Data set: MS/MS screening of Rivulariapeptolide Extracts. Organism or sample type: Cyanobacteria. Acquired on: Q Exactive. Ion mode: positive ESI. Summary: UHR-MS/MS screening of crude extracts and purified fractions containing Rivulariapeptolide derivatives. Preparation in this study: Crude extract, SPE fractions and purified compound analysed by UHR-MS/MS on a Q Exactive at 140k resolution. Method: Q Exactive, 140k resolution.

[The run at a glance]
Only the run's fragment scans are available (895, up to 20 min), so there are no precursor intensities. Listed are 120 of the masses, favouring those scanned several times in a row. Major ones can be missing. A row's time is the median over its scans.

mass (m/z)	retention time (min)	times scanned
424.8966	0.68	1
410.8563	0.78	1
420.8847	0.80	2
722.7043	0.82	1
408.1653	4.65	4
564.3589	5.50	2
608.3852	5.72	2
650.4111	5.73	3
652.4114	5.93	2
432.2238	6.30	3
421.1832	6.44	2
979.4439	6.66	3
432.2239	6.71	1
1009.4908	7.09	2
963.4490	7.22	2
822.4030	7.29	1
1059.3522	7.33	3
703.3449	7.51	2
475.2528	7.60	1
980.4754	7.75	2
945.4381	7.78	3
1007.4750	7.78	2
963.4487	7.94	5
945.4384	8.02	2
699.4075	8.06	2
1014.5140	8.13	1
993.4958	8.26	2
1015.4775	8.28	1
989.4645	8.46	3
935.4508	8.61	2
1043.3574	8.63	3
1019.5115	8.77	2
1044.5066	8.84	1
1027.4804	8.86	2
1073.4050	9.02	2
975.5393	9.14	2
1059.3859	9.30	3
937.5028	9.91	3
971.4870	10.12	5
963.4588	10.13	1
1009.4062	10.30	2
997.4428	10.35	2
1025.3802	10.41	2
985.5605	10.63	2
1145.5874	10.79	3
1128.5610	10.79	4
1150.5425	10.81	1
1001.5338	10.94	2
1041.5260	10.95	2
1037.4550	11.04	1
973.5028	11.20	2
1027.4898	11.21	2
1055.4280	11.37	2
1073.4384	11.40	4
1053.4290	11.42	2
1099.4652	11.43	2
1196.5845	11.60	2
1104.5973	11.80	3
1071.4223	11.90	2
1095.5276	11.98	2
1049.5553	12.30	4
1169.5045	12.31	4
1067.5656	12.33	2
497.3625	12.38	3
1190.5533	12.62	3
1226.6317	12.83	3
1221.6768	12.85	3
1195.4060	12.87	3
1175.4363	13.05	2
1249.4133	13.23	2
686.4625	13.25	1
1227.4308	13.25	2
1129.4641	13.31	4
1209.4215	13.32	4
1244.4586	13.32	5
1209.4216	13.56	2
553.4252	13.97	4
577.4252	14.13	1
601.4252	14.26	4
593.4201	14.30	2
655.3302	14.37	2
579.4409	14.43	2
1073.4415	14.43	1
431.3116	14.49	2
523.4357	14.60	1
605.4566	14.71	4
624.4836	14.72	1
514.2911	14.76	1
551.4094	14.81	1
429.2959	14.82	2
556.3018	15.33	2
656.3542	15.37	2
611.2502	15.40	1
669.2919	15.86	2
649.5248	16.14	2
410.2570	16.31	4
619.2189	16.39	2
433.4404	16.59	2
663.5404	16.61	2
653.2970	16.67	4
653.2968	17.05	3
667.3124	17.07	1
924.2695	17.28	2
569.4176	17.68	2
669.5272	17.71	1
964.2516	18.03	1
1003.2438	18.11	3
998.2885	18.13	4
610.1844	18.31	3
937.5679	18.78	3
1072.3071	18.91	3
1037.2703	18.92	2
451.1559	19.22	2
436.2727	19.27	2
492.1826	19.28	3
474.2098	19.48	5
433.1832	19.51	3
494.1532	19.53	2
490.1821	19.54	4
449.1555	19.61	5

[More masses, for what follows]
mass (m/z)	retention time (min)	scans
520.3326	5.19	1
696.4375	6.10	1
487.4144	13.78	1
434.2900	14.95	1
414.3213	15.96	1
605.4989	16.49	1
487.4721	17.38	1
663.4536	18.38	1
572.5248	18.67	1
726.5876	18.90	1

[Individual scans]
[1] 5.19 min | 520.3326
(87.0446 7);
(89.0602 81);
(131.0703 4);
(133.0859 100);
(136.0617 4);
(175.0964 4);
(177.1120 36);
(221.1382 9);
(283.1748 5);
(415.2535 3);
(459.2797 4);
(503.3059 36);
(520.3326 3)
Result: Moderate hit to undecaethylene glycol, OCCOCCOCCOCCOCCOCCOCCOCCOCCOCCOCCO; C22H46O12 as [M+NH4]+. The formula is firmer than the structure. Belongs to Organic oxygen compounds / Organooxygen compounds.
Peak assignments: 520.3326 C22H50NO12+ precursor; 503.3059 C22H47O12+ (NH3 lost); 221.1382 C10H21O5+; 177.1120 C8H17O4+; 175.0964 C8H15O4+; 133.0859 C6H13O3+; 131.0703 C6H11O3+; 89.0602 C4H9O2+; 87.0446 C4H7O2+

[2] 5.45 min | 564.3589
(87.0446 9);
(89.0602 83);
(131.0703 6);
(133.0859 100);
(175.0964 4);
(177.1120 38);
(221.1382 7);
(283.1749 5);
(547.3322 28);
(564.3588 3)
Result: Putatively dodecaethylene glycol (C24H50O13, [M+NH4]+): O(CCOCCOCCOCCOCCOCCO)CCOCCOCCOCCOCCOCCO. (Organic oxygen compounds > Organooxygen compounds).
Peak assignments: 564.3588 C24H54NO13+ precursor; 547.3322 C24H51O13+ (NH3 lost); 221.1382 C10H21O5+; 177.1120 C8H17O4+; 175.0964 C8H15O4+; 133.0859 C6H13O3+; 131.0703 C6H11O3+; 89.0602 C4H9O2+; 87.0446 C4H7O2+

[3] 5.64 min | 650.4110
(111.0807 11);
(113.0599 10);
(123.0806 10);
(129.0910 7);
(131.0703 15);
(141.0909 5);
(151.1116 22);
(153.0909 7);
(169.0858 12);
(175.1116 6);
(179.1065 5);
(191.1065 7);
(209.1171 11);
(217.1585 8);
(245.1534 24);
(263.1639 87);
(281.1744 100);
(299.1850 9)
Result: C32H60NO12+; most likely C32H56O12 as [M+NH4]+. No structure assigned.
Peak assignments: 299.1850 C16H27O5+; 281.1744 C16H25O4+; 263.1639 C16H23O3+; 245.1534 C16H21O2+; 217.1585 C15H21O+; 209.1171 C12H17O3+; 191.1065 C12H15O2+; 179.1065 C11H15O2+; 175.1116 C12H15O+; 169.0858 C9H13O3+; 153.0909 C9H13O2+; 151.1116 C10H15O+; 141.0909 C8H13O2+; 131.0703 C6H11O3+; 129.0910 C7H13O2+; 123.0806 C8H11O+; 113.0599 C6H9O2+; 111.0807 C7H11O+

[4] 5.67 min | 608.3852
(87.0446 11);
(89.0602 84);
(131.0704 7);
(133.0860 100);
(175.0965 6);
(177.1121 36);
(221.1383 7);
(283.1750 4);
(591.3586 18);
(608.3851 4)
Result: C26H54O14, [M+NH4]+: HO-PEG13-OH or an isomer (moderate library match). O(CCOCCOCCOCCOCCOCCO)CCOCCOCCOCCOCCOCCOCCO.
Peak assignments: 608.3851 C26H58NO14+ precursor; 221.1383 C10H21O5+; 177.1121 C8H17O4+; 133.0860 C6H13O3+; 89.0602 C4H9O2+; 87.0446 C4H7O2+

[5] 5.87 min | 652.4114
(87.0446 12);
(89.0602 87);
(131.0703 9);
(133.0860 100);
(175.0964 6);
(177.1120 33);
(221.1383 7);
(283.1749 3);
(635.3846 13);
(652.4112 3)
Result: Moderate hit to HO-PEG14-OH, OCCOCCOCCOCCOCCOCCOCCOCCOCCOCCOCCOCCOCCOCCO; C28H58O15 as [M+NH4]+. The formula is firmer than the structure.
Peak assignments: 652.4112 C28H62NO15+ precursor; 221.1383 C10H21O5+; 177.1120 C8H17O4+; 175.0964 C8H15O4+; 133.0860 C6H13O3+; 131.0703 C6H11O3+; 89.0602 C4H9O2+; 87.0446 C4H7O2+

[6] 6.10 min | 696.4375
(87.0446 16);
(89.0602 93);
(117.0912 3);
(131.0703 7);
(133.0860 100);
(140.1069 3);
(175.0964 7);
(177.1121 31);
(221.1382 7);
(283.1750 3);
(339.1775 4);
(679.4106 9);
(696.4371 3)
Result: Likely HO-PEG15-OH, OCCOCCOCCOCCOCCOCCOCCOCCOCCOCCOCCOCCOCCOCCOCCO (C30H62O16, [M+NH4]+). Likely class: Organooxygen compounds.
Peak assignments: 696.4371 C30H66NO16+ precursor; 679.4106 C30H63O16+ (NH3 lost); 221.1382 C10H21O5+; 177.1121 C8H17O4+; 175.0964 C8H15O4+; 133.0860 C6H13O3+; 131.0703 C6H11O3+; 89.0602 C4H9O2+; 87.0446 C4H7O2+
Ranked candidates for C30H62O16 [M+NH4]+: HO-PEG15-OH, OCCOCCOCCOCCOCCOCCOCCOCCOCCOCCOCCOCCOCCOCCOCCO: 0.87; something else: 0.13

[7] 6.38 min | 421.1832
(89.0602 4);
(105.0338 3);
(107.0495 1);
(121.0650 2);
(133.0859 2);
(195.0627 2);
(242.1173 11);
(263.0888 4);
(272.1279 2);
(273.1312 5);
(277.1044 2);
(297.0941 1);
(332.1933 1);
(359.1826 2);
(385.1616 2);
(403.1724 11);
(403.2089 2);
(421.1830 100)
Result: C20H30NaO8+; most likely C20H30O8 as [M+Na]+. No structure assigned. Another ion of the same compound would help confirm this.
Peak assignments: 421.1830 C20H30NaO8+ precursor; 403.1724 C20H28NaO7+ (H2O lost); 359.1826 C19H28NaO5+ (CH2O3 lost); 297.0941 C12H18NaO7+; 277.1044 C13H18NaO5+; 273.1312 C11H22NaO6+; 263.0888 C12H16NaO5+; 195.0627 C8H12NaO4+; 133.0859 C6H13O3+; 121.0650 C8H9O+; 107.0495 C7H7O+; 105.0338 C7H5O+; 89.0602 C4H9O2+

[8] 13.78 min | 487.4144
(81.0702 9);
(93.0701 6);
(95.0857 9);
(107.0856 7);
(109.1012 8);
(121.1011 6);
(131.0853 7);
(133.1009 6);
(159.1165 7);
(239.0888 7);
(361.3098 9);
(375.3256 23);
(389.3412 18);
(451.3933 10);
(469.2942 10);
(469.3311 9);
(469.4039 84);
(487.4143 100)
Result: A weak lead: FA 32:5;O, C32H54O3, [M+H]+.
Peak assignments: 487.4143 C32H55O3+ precursor; 469.4039 C32H53O2+ (H2O lost); 451.3933 C32H51O+ (2 H2O lost); 389.3412 C26H45O2+ (C6H10O lost); 375.3256 C25H43O2+; 361.3098 C24H41O2+; 159.1165 C12H15+; 133.1009 C10H13+; 131.0853 C10H11+; 121.1011 C9H13+; 109.1012 C8H13+; 107.0856 C8H11+; 95.0857 C7H11+; 93.0701 C7H9+; 81.0702 C6H9+

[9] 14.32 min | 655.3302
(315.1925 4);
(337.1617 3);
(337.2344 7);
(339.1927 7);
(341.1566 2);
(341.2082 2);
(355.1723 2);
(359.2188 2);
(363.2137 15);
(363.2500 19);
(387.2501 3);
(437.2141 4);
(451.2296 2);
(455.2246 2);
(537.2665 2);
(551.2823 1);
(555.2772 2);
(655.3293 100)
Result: C31H52NaO13+; most likely C31H52O13 as [M+Na]+. No structure assigned.
Peak assignments: 655.3293 C31H52NaO13+ precursor; 555.2772 C26H44NaO11+; 551.2823 C27H44NaO10+; 537.2665 C26H42NaO10+; 455.2246 C21H36NaO9+; 451.2296 C22H36NaO8+; 437.2141 C21H34NaO8+; 387.2501 C22H36NaO4+; 363.2500 C20H36NaO4+; 363.2137 C19H32NaO5+; 359.2188 C20H32NaO4+; 355.1723 C16H28NaO7+; 341.2082 C20H30NaO3+; 341.1566 C15H26NaO7+; 339.1927 C20H28NaO3+; 337.2344 C18H34NaO4+; 337.1617 C16H26NaO6+; 315.1925 C18H28NaO3+

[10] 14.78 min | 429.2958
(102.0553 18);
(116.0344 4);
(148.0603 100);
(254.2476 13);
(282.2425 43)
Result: C22H41N2O6+; most likely C22H40N2O6 as [M+H]+. No structure assigned. Likely class: Carboxylic acids and derivatives.
Peak assignments: 282.2425 C17H32NO2+; 254.2476 C16H32NO+; 148.0603 C5H10NO4+; 102.0553 C4H8NO2+

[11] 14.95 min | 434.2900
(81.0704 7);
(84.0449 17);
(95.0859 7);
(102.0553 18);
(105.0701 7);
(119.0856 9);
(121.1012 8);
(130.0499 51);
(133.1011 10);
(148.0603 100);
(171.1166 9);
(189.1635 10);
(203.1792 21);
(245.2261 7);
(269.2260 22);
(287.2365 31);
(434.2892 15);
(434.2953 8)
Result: Likely the lipid FA 20:4 amide of glutamic acid (C25H39NO5, [M+H]+).
Peak assignments: 434.2953 C25H40NO5+ precursor; 434.2892 C25H40NO5+ precursor; 287.2365 C20H31O+; 269.2260 C20H29+; 245.2261 C18H29+; 203.1792 C15H23+; 189.1635 C14H21+; 171.1166 C13H15+; 148.0603 C5H10NO4+; 133.1011 C10H13+; 130.0499 C5H8NO3+; 121.1012 C9H13+; 119.0856 C9H11+; 105.0701 C8H9+; 102.0553 C4H8NO2+; 95.0859 C7H11+; 84.0449 C4H6NO+; 81.0704 C6H9+

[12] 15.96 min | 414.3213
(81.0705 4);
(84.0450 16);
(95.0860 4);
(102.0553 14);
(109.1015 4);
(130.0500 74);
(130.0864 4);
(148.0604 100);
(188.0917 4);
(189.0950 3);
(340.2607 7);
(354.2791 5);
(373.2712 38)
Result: [M+H]+ of C23H43NO5; probably Glu-C18:0, CCCCCCCCCCCCCCCCCC(=O)NC(CCC(=O)O)C(=O)O or a near isomer. Likely class: Carboxylic acids and derivatives.
Peak assignments: 148.0604 C5H10NO4+; 130.0864 C6H12NO2+; 130.0500 C5H8NO3+; 102.0553 C4H8NO2+; 95.0860 C7H11+; 84.0450 C4H6NO+

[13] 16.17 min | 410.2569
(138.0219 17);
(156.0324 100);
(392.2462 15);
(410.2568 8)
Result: C19H40NO6S+; most likely C19H39NO6S as [M+H]+. No structure assigned.
Peak assignments: 410.2568 C19H40NO6S+ precursor; 392.2462 C19H38NO5S+ (H2O lost); 156.0324 C3H10NO4S+; 138.0219 C3H8NO3S+

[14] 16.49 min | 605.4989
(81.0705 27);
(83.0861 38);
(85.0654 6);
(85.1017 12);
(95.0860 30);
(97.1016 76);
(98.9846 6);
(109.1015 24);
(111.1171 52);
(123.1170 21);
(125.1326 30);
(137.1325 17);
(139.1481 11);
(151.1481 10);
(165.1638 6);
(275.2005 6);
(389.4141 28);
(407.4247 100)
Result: [M+H]+ of C34H68O8; a weak lead is CC(O)CCCCCCCCCCCCCCCCCCCCCCCC(O)CCOC1OC(CO)C(O)C(O)C1O or something close to it. Likely class: Fatty Acyls.
Peak assignments: 407.4247 C28H55O+; 275.2005 C18H27O2+; 165.1638 C12H21+; 151.1481 C11H19+; 139.1481 C10H19+; 137.1325 C10H17+; 125.1326 C9H17+; 123.1170 C9H15+; 111.1171 C8H15+; 109.1015 C8H13+; 97.1016 C7H13+; 95.0860 C7H11+; 85.1017 C6H13+; 85.0654 C5H9O+; 83.0861 C6H11+; 81.0705 C6H9+

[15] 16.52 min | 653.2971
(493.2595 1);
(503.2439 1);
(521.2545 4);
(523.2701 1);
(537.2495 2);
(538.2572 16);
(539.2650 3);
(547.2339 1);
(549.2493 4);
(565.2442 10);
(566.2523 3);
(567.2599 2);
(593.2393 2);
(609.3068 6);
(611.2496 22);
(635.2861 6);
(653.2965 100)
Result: C37H41N4O7+; most likely C37H40N4O7 as [M+H]+. No structure assigned.
Peak assignments: 653.2965 C37H41N4O7+ precursor; 635.2861 C37H39N4O6+ (H2O lost); 611.2496 C34H35N4O7+ (C3H6 lost); 609.3068 C36H41N4O5+ (CO2 lost); 593.2393 C34H33N4O6+ (C3H8O lost); 567.2599 C33H35N4O5+ (C4H6O2 lost); 566.2523 C33H34N4O5+•; 565.2442 C33H33N4O5+ (C4H8O2 lost); 549.2493 C33H33N4O4+; 539.2650 C32H35N4O4+; 538.2572 C32H34N4O4+•; 537.2495 C32H33N4O4+; 521.2545 C32H33N4O3+

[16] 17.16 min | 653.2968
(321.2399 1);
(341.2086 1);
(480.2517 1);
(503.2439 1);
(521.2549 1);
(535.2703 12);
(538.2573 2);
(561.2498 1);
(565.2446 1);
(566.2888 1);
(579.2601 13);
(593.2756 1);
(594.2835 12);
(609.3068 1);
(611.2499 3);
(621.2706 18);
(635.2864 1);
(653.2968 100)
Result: C37H41N4O7+; most likely C37H40N4O7 as [M+H]+. No structure assigned. Likely class: Tetrapyrroles and derivatives.
Peak assignments: 653.2968 C37H41N4O7+ precursor; 635.2864 C37H39N4O6+ (H2O lost); 621.2706 C36H37N4O6+ (CH4O lost); 611.2499 C34H35N4O7+ (C3H6 lost); 609.3068 C36H41N4O5+ (CO2 lost); 594.2835 C35H38N4O5+•; 593.2756 C35H37N4O5+ (C2H4O2 lost); 579.2601 C34H35N4O5+ (C3H6O2 lost); 565.2446 C33H33N4O5+ (C4H8O2 lost); 561.2498 C34H33N4O4+ (C3H8O3 lost); 538.2573 C32H34N4O4+•
Ranked candidates for C37H40N4O7 [M+H]+: C=Cc1c(C)c2cc3nc(c4c5nc(cc6[nH]c(cc1[nH]2)c(C)c6CC)C(C)=C5C(=O)OC4(OC)C(=O)OC)C(CCC(=O)OC)C3C: 0.29; C=Cc1c2[nH]c(c1C)C=C1N=C(C(=C(O)C(=O)OC)C3=NC(=CC4=NC(=C2)C(C)=C4CC)C(C)=C3C(=O)OC)C(CCC(=O)OC)C1C: 0.24; CCC1=C(C=O)c2cc3[nH]c(cc4nc(c5c6[nH]c(cc1n2)c(C)c6C(=O)C5(OC)C(=O)OC)C(CCC(=O)OC)C4C)c(C)c3CC (in silico): 0.03; something else: 0.44

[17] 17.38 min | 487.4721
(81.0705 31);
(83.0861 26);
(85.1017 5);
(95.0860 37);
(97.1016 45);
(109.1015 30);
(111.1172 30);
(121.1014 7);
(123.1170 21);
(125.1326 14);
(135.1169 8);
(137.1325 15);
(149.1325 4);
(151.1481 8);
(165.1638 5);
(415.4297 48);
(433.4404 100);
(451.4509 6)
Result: [M+H]+ of C30H62O4; a weak lead is triacontane-1,3,27,29-tetrol, CC(O)CC(O)CCCCCCCCCCCCCCCCCCCCCCCC(O)CCO or something close to it. Likely class: Fatty Acyls.
Peak assignments: 451.4509 C30H59O2+ (2 H2O lost); 433.4404 C30H57O+ (3 H2O lost); 415.4297 C30H55+; 165.1638 C12H21+; 151.1481 C11H19+; 149.1325 C11H17+; 137.1325 C10H17+; 135.1169 C10H15+; 125.1326 C9H17+; 123.1170 C9H15+; 121.1014 C9H13+; 111.1172 C8H15+; 109.1015 C8H13+; 97.1016 C7H13+; 95.0860 C7H11+; 85.1017 C6H13+; 83.0861 C6H11+; 81.0705 C6H9+
Ranked candidates for C30H62O4 [M+H]+: triacontane-1,3,27,29-tetrol, CC(O)CC(O)CCCCCCCCCCCCCCCCCCCCCCCC(O)CCO: 0.14; something else: 0.86

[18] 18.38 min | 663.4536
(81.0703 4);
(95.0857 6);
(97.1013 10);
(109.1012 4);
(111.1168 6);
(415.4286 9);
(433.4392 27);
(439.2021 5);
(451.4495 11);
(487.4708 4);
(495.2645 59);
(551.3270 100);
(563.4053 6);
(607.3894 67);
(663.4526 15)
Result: Likely Tris(2,4-di-tert-butylphenyl)phosphate, CC(C)(C)c1ccc(OP(=O)(Oc2ccc(C(C)(C)C)cc2C(C)(C)C)Oc2ccc(C(C)(C)C)cc2C(C)(C)C)c(C(C)(C)C)c1 (C42H63O4P, [M+H]+).

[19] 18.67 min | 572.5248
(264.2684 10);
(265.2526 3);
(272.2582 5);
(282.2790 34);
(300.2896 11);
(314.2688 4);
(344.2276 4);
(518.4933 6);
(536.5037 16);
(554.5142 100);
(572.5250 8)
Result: A weak lead: Cer 34:0;O4, C34H69NO5, [M+H]+.
Peak assignments: 572.5250 C34H70NO5+ precursor; 554.5142 C34H68NO4+ (H2O lost); 536.5037 C34H66NO3+ (2 H2O lost); 518.4933 C34H64NO2+ (3 H2O lost); 300.2896 C18H38NO2+; 282.2790 C18H36NO+; 272.2582 C16H34NO2+; 264.2684 C18H34N+

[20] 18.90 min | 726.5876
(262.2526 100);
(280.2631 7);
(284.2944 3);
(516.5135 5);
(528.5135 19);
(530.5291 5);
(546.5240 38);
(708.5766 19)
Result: A weak lead: HexCer 36:2;O2, C42H79NO8, [M+H]+.
Peak assignments: 708.5766 C42H78NO7+ (H2O lost); 546.5240 C36H68NO2+; 530.5291 C36H68NO+; 528.5135 C36H66NO+; 516.5135 C35H66NO+; 280.2631 C18H34NO+; 262.2526 C18H32N+

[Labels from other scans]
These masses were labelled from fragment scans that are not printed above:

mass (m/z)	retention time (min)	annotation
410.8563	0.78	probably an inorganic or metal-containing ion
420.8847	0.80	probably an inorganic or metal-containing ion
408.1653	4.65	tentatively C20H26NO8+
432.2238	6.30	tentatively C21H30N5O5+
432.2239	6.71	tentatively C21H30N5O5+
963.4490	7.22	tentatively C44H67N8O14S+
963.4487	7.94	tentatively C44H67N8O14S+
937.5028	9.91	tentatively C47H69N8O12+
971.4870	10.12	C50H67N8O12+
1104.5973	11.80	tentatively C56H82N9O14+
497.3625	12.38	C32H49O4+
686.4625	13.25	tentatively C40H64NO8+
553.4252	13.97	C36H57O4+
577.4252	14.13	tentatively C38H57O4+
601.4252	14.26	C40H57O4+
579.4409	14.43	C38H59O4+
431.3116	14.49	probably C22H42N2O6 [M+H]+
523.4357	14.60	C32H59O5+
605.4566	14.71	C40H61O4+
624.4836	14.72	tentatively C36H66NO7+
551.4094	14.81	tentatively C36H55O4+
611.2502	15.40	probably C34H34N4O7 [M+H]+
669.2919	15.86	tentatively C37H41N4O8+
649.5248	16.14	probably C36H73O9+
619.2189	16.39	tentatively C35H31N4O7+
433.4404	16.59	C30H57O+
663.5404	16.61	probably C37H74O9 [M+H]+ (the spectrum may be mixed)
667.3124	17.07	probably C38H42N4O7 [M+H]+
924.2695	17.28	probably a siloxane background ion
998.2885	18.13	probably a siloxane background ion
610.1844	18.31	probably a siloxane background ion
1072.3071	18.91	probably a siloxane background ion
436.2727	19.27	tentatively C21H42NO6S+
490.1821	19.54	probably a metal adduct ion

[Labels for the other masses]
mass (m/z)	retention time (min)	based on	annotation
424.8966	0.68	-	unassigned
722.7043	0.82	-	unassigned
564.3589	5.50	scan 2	putatively dodecaethylene glycol, C24H50O13 [M+NH4]+, usually a lab contaminant
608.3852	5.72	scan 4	tentatively HO-PEG13-OH or an isomer, C26H54O14 [M+NH4]+, usually a lab contaminant
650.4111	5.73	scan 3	probably C32H56O12 [M+NH4]+
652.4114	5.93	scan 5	tentatively HO-PEG14-OH or an isomer, C28H58O15 [M+NH4]+, usually a lab contaminant
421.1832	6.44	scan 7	probably C20H30O8 [M+Na]+
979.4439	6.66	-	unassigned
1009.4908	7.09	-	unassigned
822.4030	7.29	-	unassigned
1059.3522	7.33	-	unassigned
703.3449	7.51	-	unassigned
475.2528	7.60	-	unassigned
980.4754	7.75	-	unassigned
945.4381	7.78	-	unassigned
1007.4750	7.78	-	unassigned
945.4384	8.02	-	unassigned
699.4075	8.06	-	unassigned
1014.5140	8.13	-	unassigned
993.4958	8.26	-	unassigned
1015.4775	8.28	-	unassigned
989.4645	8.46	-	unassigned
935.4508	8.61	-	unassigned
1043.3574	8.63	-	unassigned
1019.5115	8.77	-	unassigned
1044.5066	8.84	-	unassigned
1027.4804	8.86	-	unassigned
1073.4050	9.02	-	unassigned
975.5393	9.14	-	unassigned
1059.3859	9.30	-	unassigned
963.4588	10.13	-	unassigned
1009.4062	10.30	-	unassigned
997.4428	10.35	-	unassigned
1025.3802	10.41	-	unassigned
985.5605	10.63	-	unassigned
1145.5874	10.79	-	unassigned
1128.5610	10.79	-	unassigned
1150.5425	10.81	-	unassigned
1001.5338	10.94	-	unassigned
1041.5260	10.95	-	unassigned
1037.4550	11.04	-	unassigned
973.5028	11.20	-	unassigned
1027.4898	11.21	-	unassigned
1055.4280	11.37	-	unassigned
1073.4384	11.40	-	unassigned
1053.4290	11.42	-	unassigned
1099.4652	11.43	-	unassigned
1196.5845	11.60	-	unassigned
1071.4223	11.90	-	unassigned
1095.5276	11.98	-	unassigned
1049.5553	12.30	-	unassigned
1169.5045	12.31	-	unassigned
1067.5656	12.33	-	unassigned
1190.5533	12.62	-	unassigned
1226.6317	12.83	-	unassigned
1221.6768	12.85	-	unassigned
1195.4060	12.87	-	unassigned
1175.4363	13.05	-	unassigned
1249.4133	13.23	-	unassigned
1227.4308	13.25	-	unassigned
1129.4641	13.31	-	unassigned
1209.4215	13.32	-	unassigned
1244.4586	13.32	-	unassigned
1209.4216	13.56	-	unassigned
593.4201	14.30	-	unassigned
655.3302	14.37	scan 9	probably C31H52O13 [M+Na]+
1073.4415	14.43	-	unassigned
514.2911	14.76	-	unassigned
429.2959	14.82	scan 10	probably C22H40N2O6 [M+H]+
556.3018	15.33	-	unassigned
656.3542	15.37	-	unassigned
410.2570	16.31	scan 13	probably C19H39NO6S [M+H]+
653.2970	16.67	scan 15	probably C37H40N4O7 [M+H]+
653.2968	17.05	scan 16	probably C37H40N4O7 [M+H]+
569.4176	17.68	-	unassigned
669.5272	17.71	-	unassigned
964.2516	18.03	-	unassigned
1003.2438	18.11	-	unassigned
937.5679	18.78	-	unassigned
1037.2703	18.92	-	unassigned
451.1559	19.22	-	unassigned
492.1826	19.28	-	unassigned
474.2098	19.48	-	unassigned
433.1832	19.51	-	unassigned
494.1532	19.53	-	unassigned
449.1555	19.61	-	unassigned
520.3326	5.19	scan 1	tentatively undecaethylene glycol or an isomer, C22H46O12 [M+NH4]+, usually a lab contaminant
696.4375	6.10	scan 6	likely HO-PEG15-OH, C30H62O16 [M+NH4]+, usually a lab contaminant
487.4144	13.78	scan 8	tentatively FA 32:5;O, C32H54O3 [M+H]+
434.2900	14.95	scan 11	likely FA 20:4 amide of glutamic acid, C25H39NO5 [M+H]+
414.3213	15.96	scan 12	likely Glu-C18:0 or an isomer, C23H43NO5 [M+H]+
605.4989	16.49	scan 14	tentatively CC(O)CCCCCCCCCCCCCCCCCCCCCCCC(O)CCOC1OC(CO)C(O)C(O)C1O or an isomer, C34H68O8 [M+H]+
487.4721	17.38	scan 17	tentatively triacontane-1,3,27,29-tetrol or an isomer, C30H62O4 [M+H]+
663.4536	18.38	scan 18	likely Tris(2,4-di-tert-butylphenyl)phosphate, C42H63O4P [M+H]+, usually a lab contaminant
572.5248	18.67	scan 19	tentatively Cer 34:0;O4, C34H69NO5 [M+H]+
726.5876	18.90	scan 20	tentatively HexCer 36:2;O2, C42H79NO8 [M+H]+

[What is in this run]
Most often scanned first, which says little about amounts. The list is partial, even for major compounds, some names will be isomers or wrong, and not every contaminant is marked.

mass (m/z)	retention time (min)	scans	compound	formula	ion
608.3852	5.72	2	tentatively HO-PEG13-OH or an isomer, usually a lab contaminant	C26H54O14	[M+NH4]+
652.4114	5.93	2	tentatively HO-PEG14-OH or an isomer, usually a lab contaminant	C28H58O15	[M+NH4]+
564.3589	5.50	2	putatively dodecaethylene glycol, usually a lab contaminant	C24H50O13	[M+NH4]+
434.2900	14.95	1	likely FA 20:4 amide of glutamic acid	C25H39NO5	[M+H]+
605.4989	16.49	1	tentatively CC(O)CCCCCCCCCCCCCCCCCCCCCCCC(O)CCOC1OC(CO)C(O)C(O)C1O or an isomer	C34H68O8	[M+H]+
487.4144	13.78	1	tentatively FA 32:5;O	C32H54O3	[M+H]+
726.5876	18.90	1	tentatively HexCer 36:2;O2	C42H79NO8	[M+H]+
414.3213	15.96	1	likely Glu-C18:0 or an isomer	C23H43NO5	[M+H]+
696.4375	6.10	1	likely HO-PEG15-OH, usually a lab contaminant	C30H62O16	[M+NH4]+
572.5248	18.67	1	tentatively Cer 34:0;O4	C34H69NO5	[M+H]+
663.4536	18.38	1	likely Tris(2,4-di-tert-butylphenyl)phosphate, usually a lab contaminant	C42H63O4P	[M+H]+
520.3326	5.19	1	tentatively undecaethylene glycol or an isomer, usually a lab contaminant	C22H46O12	[M+NH4]+
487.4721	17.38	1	tentatively triacontane-1,3,27,29-tetrol or an isomer	C30H62O4	[M+H]+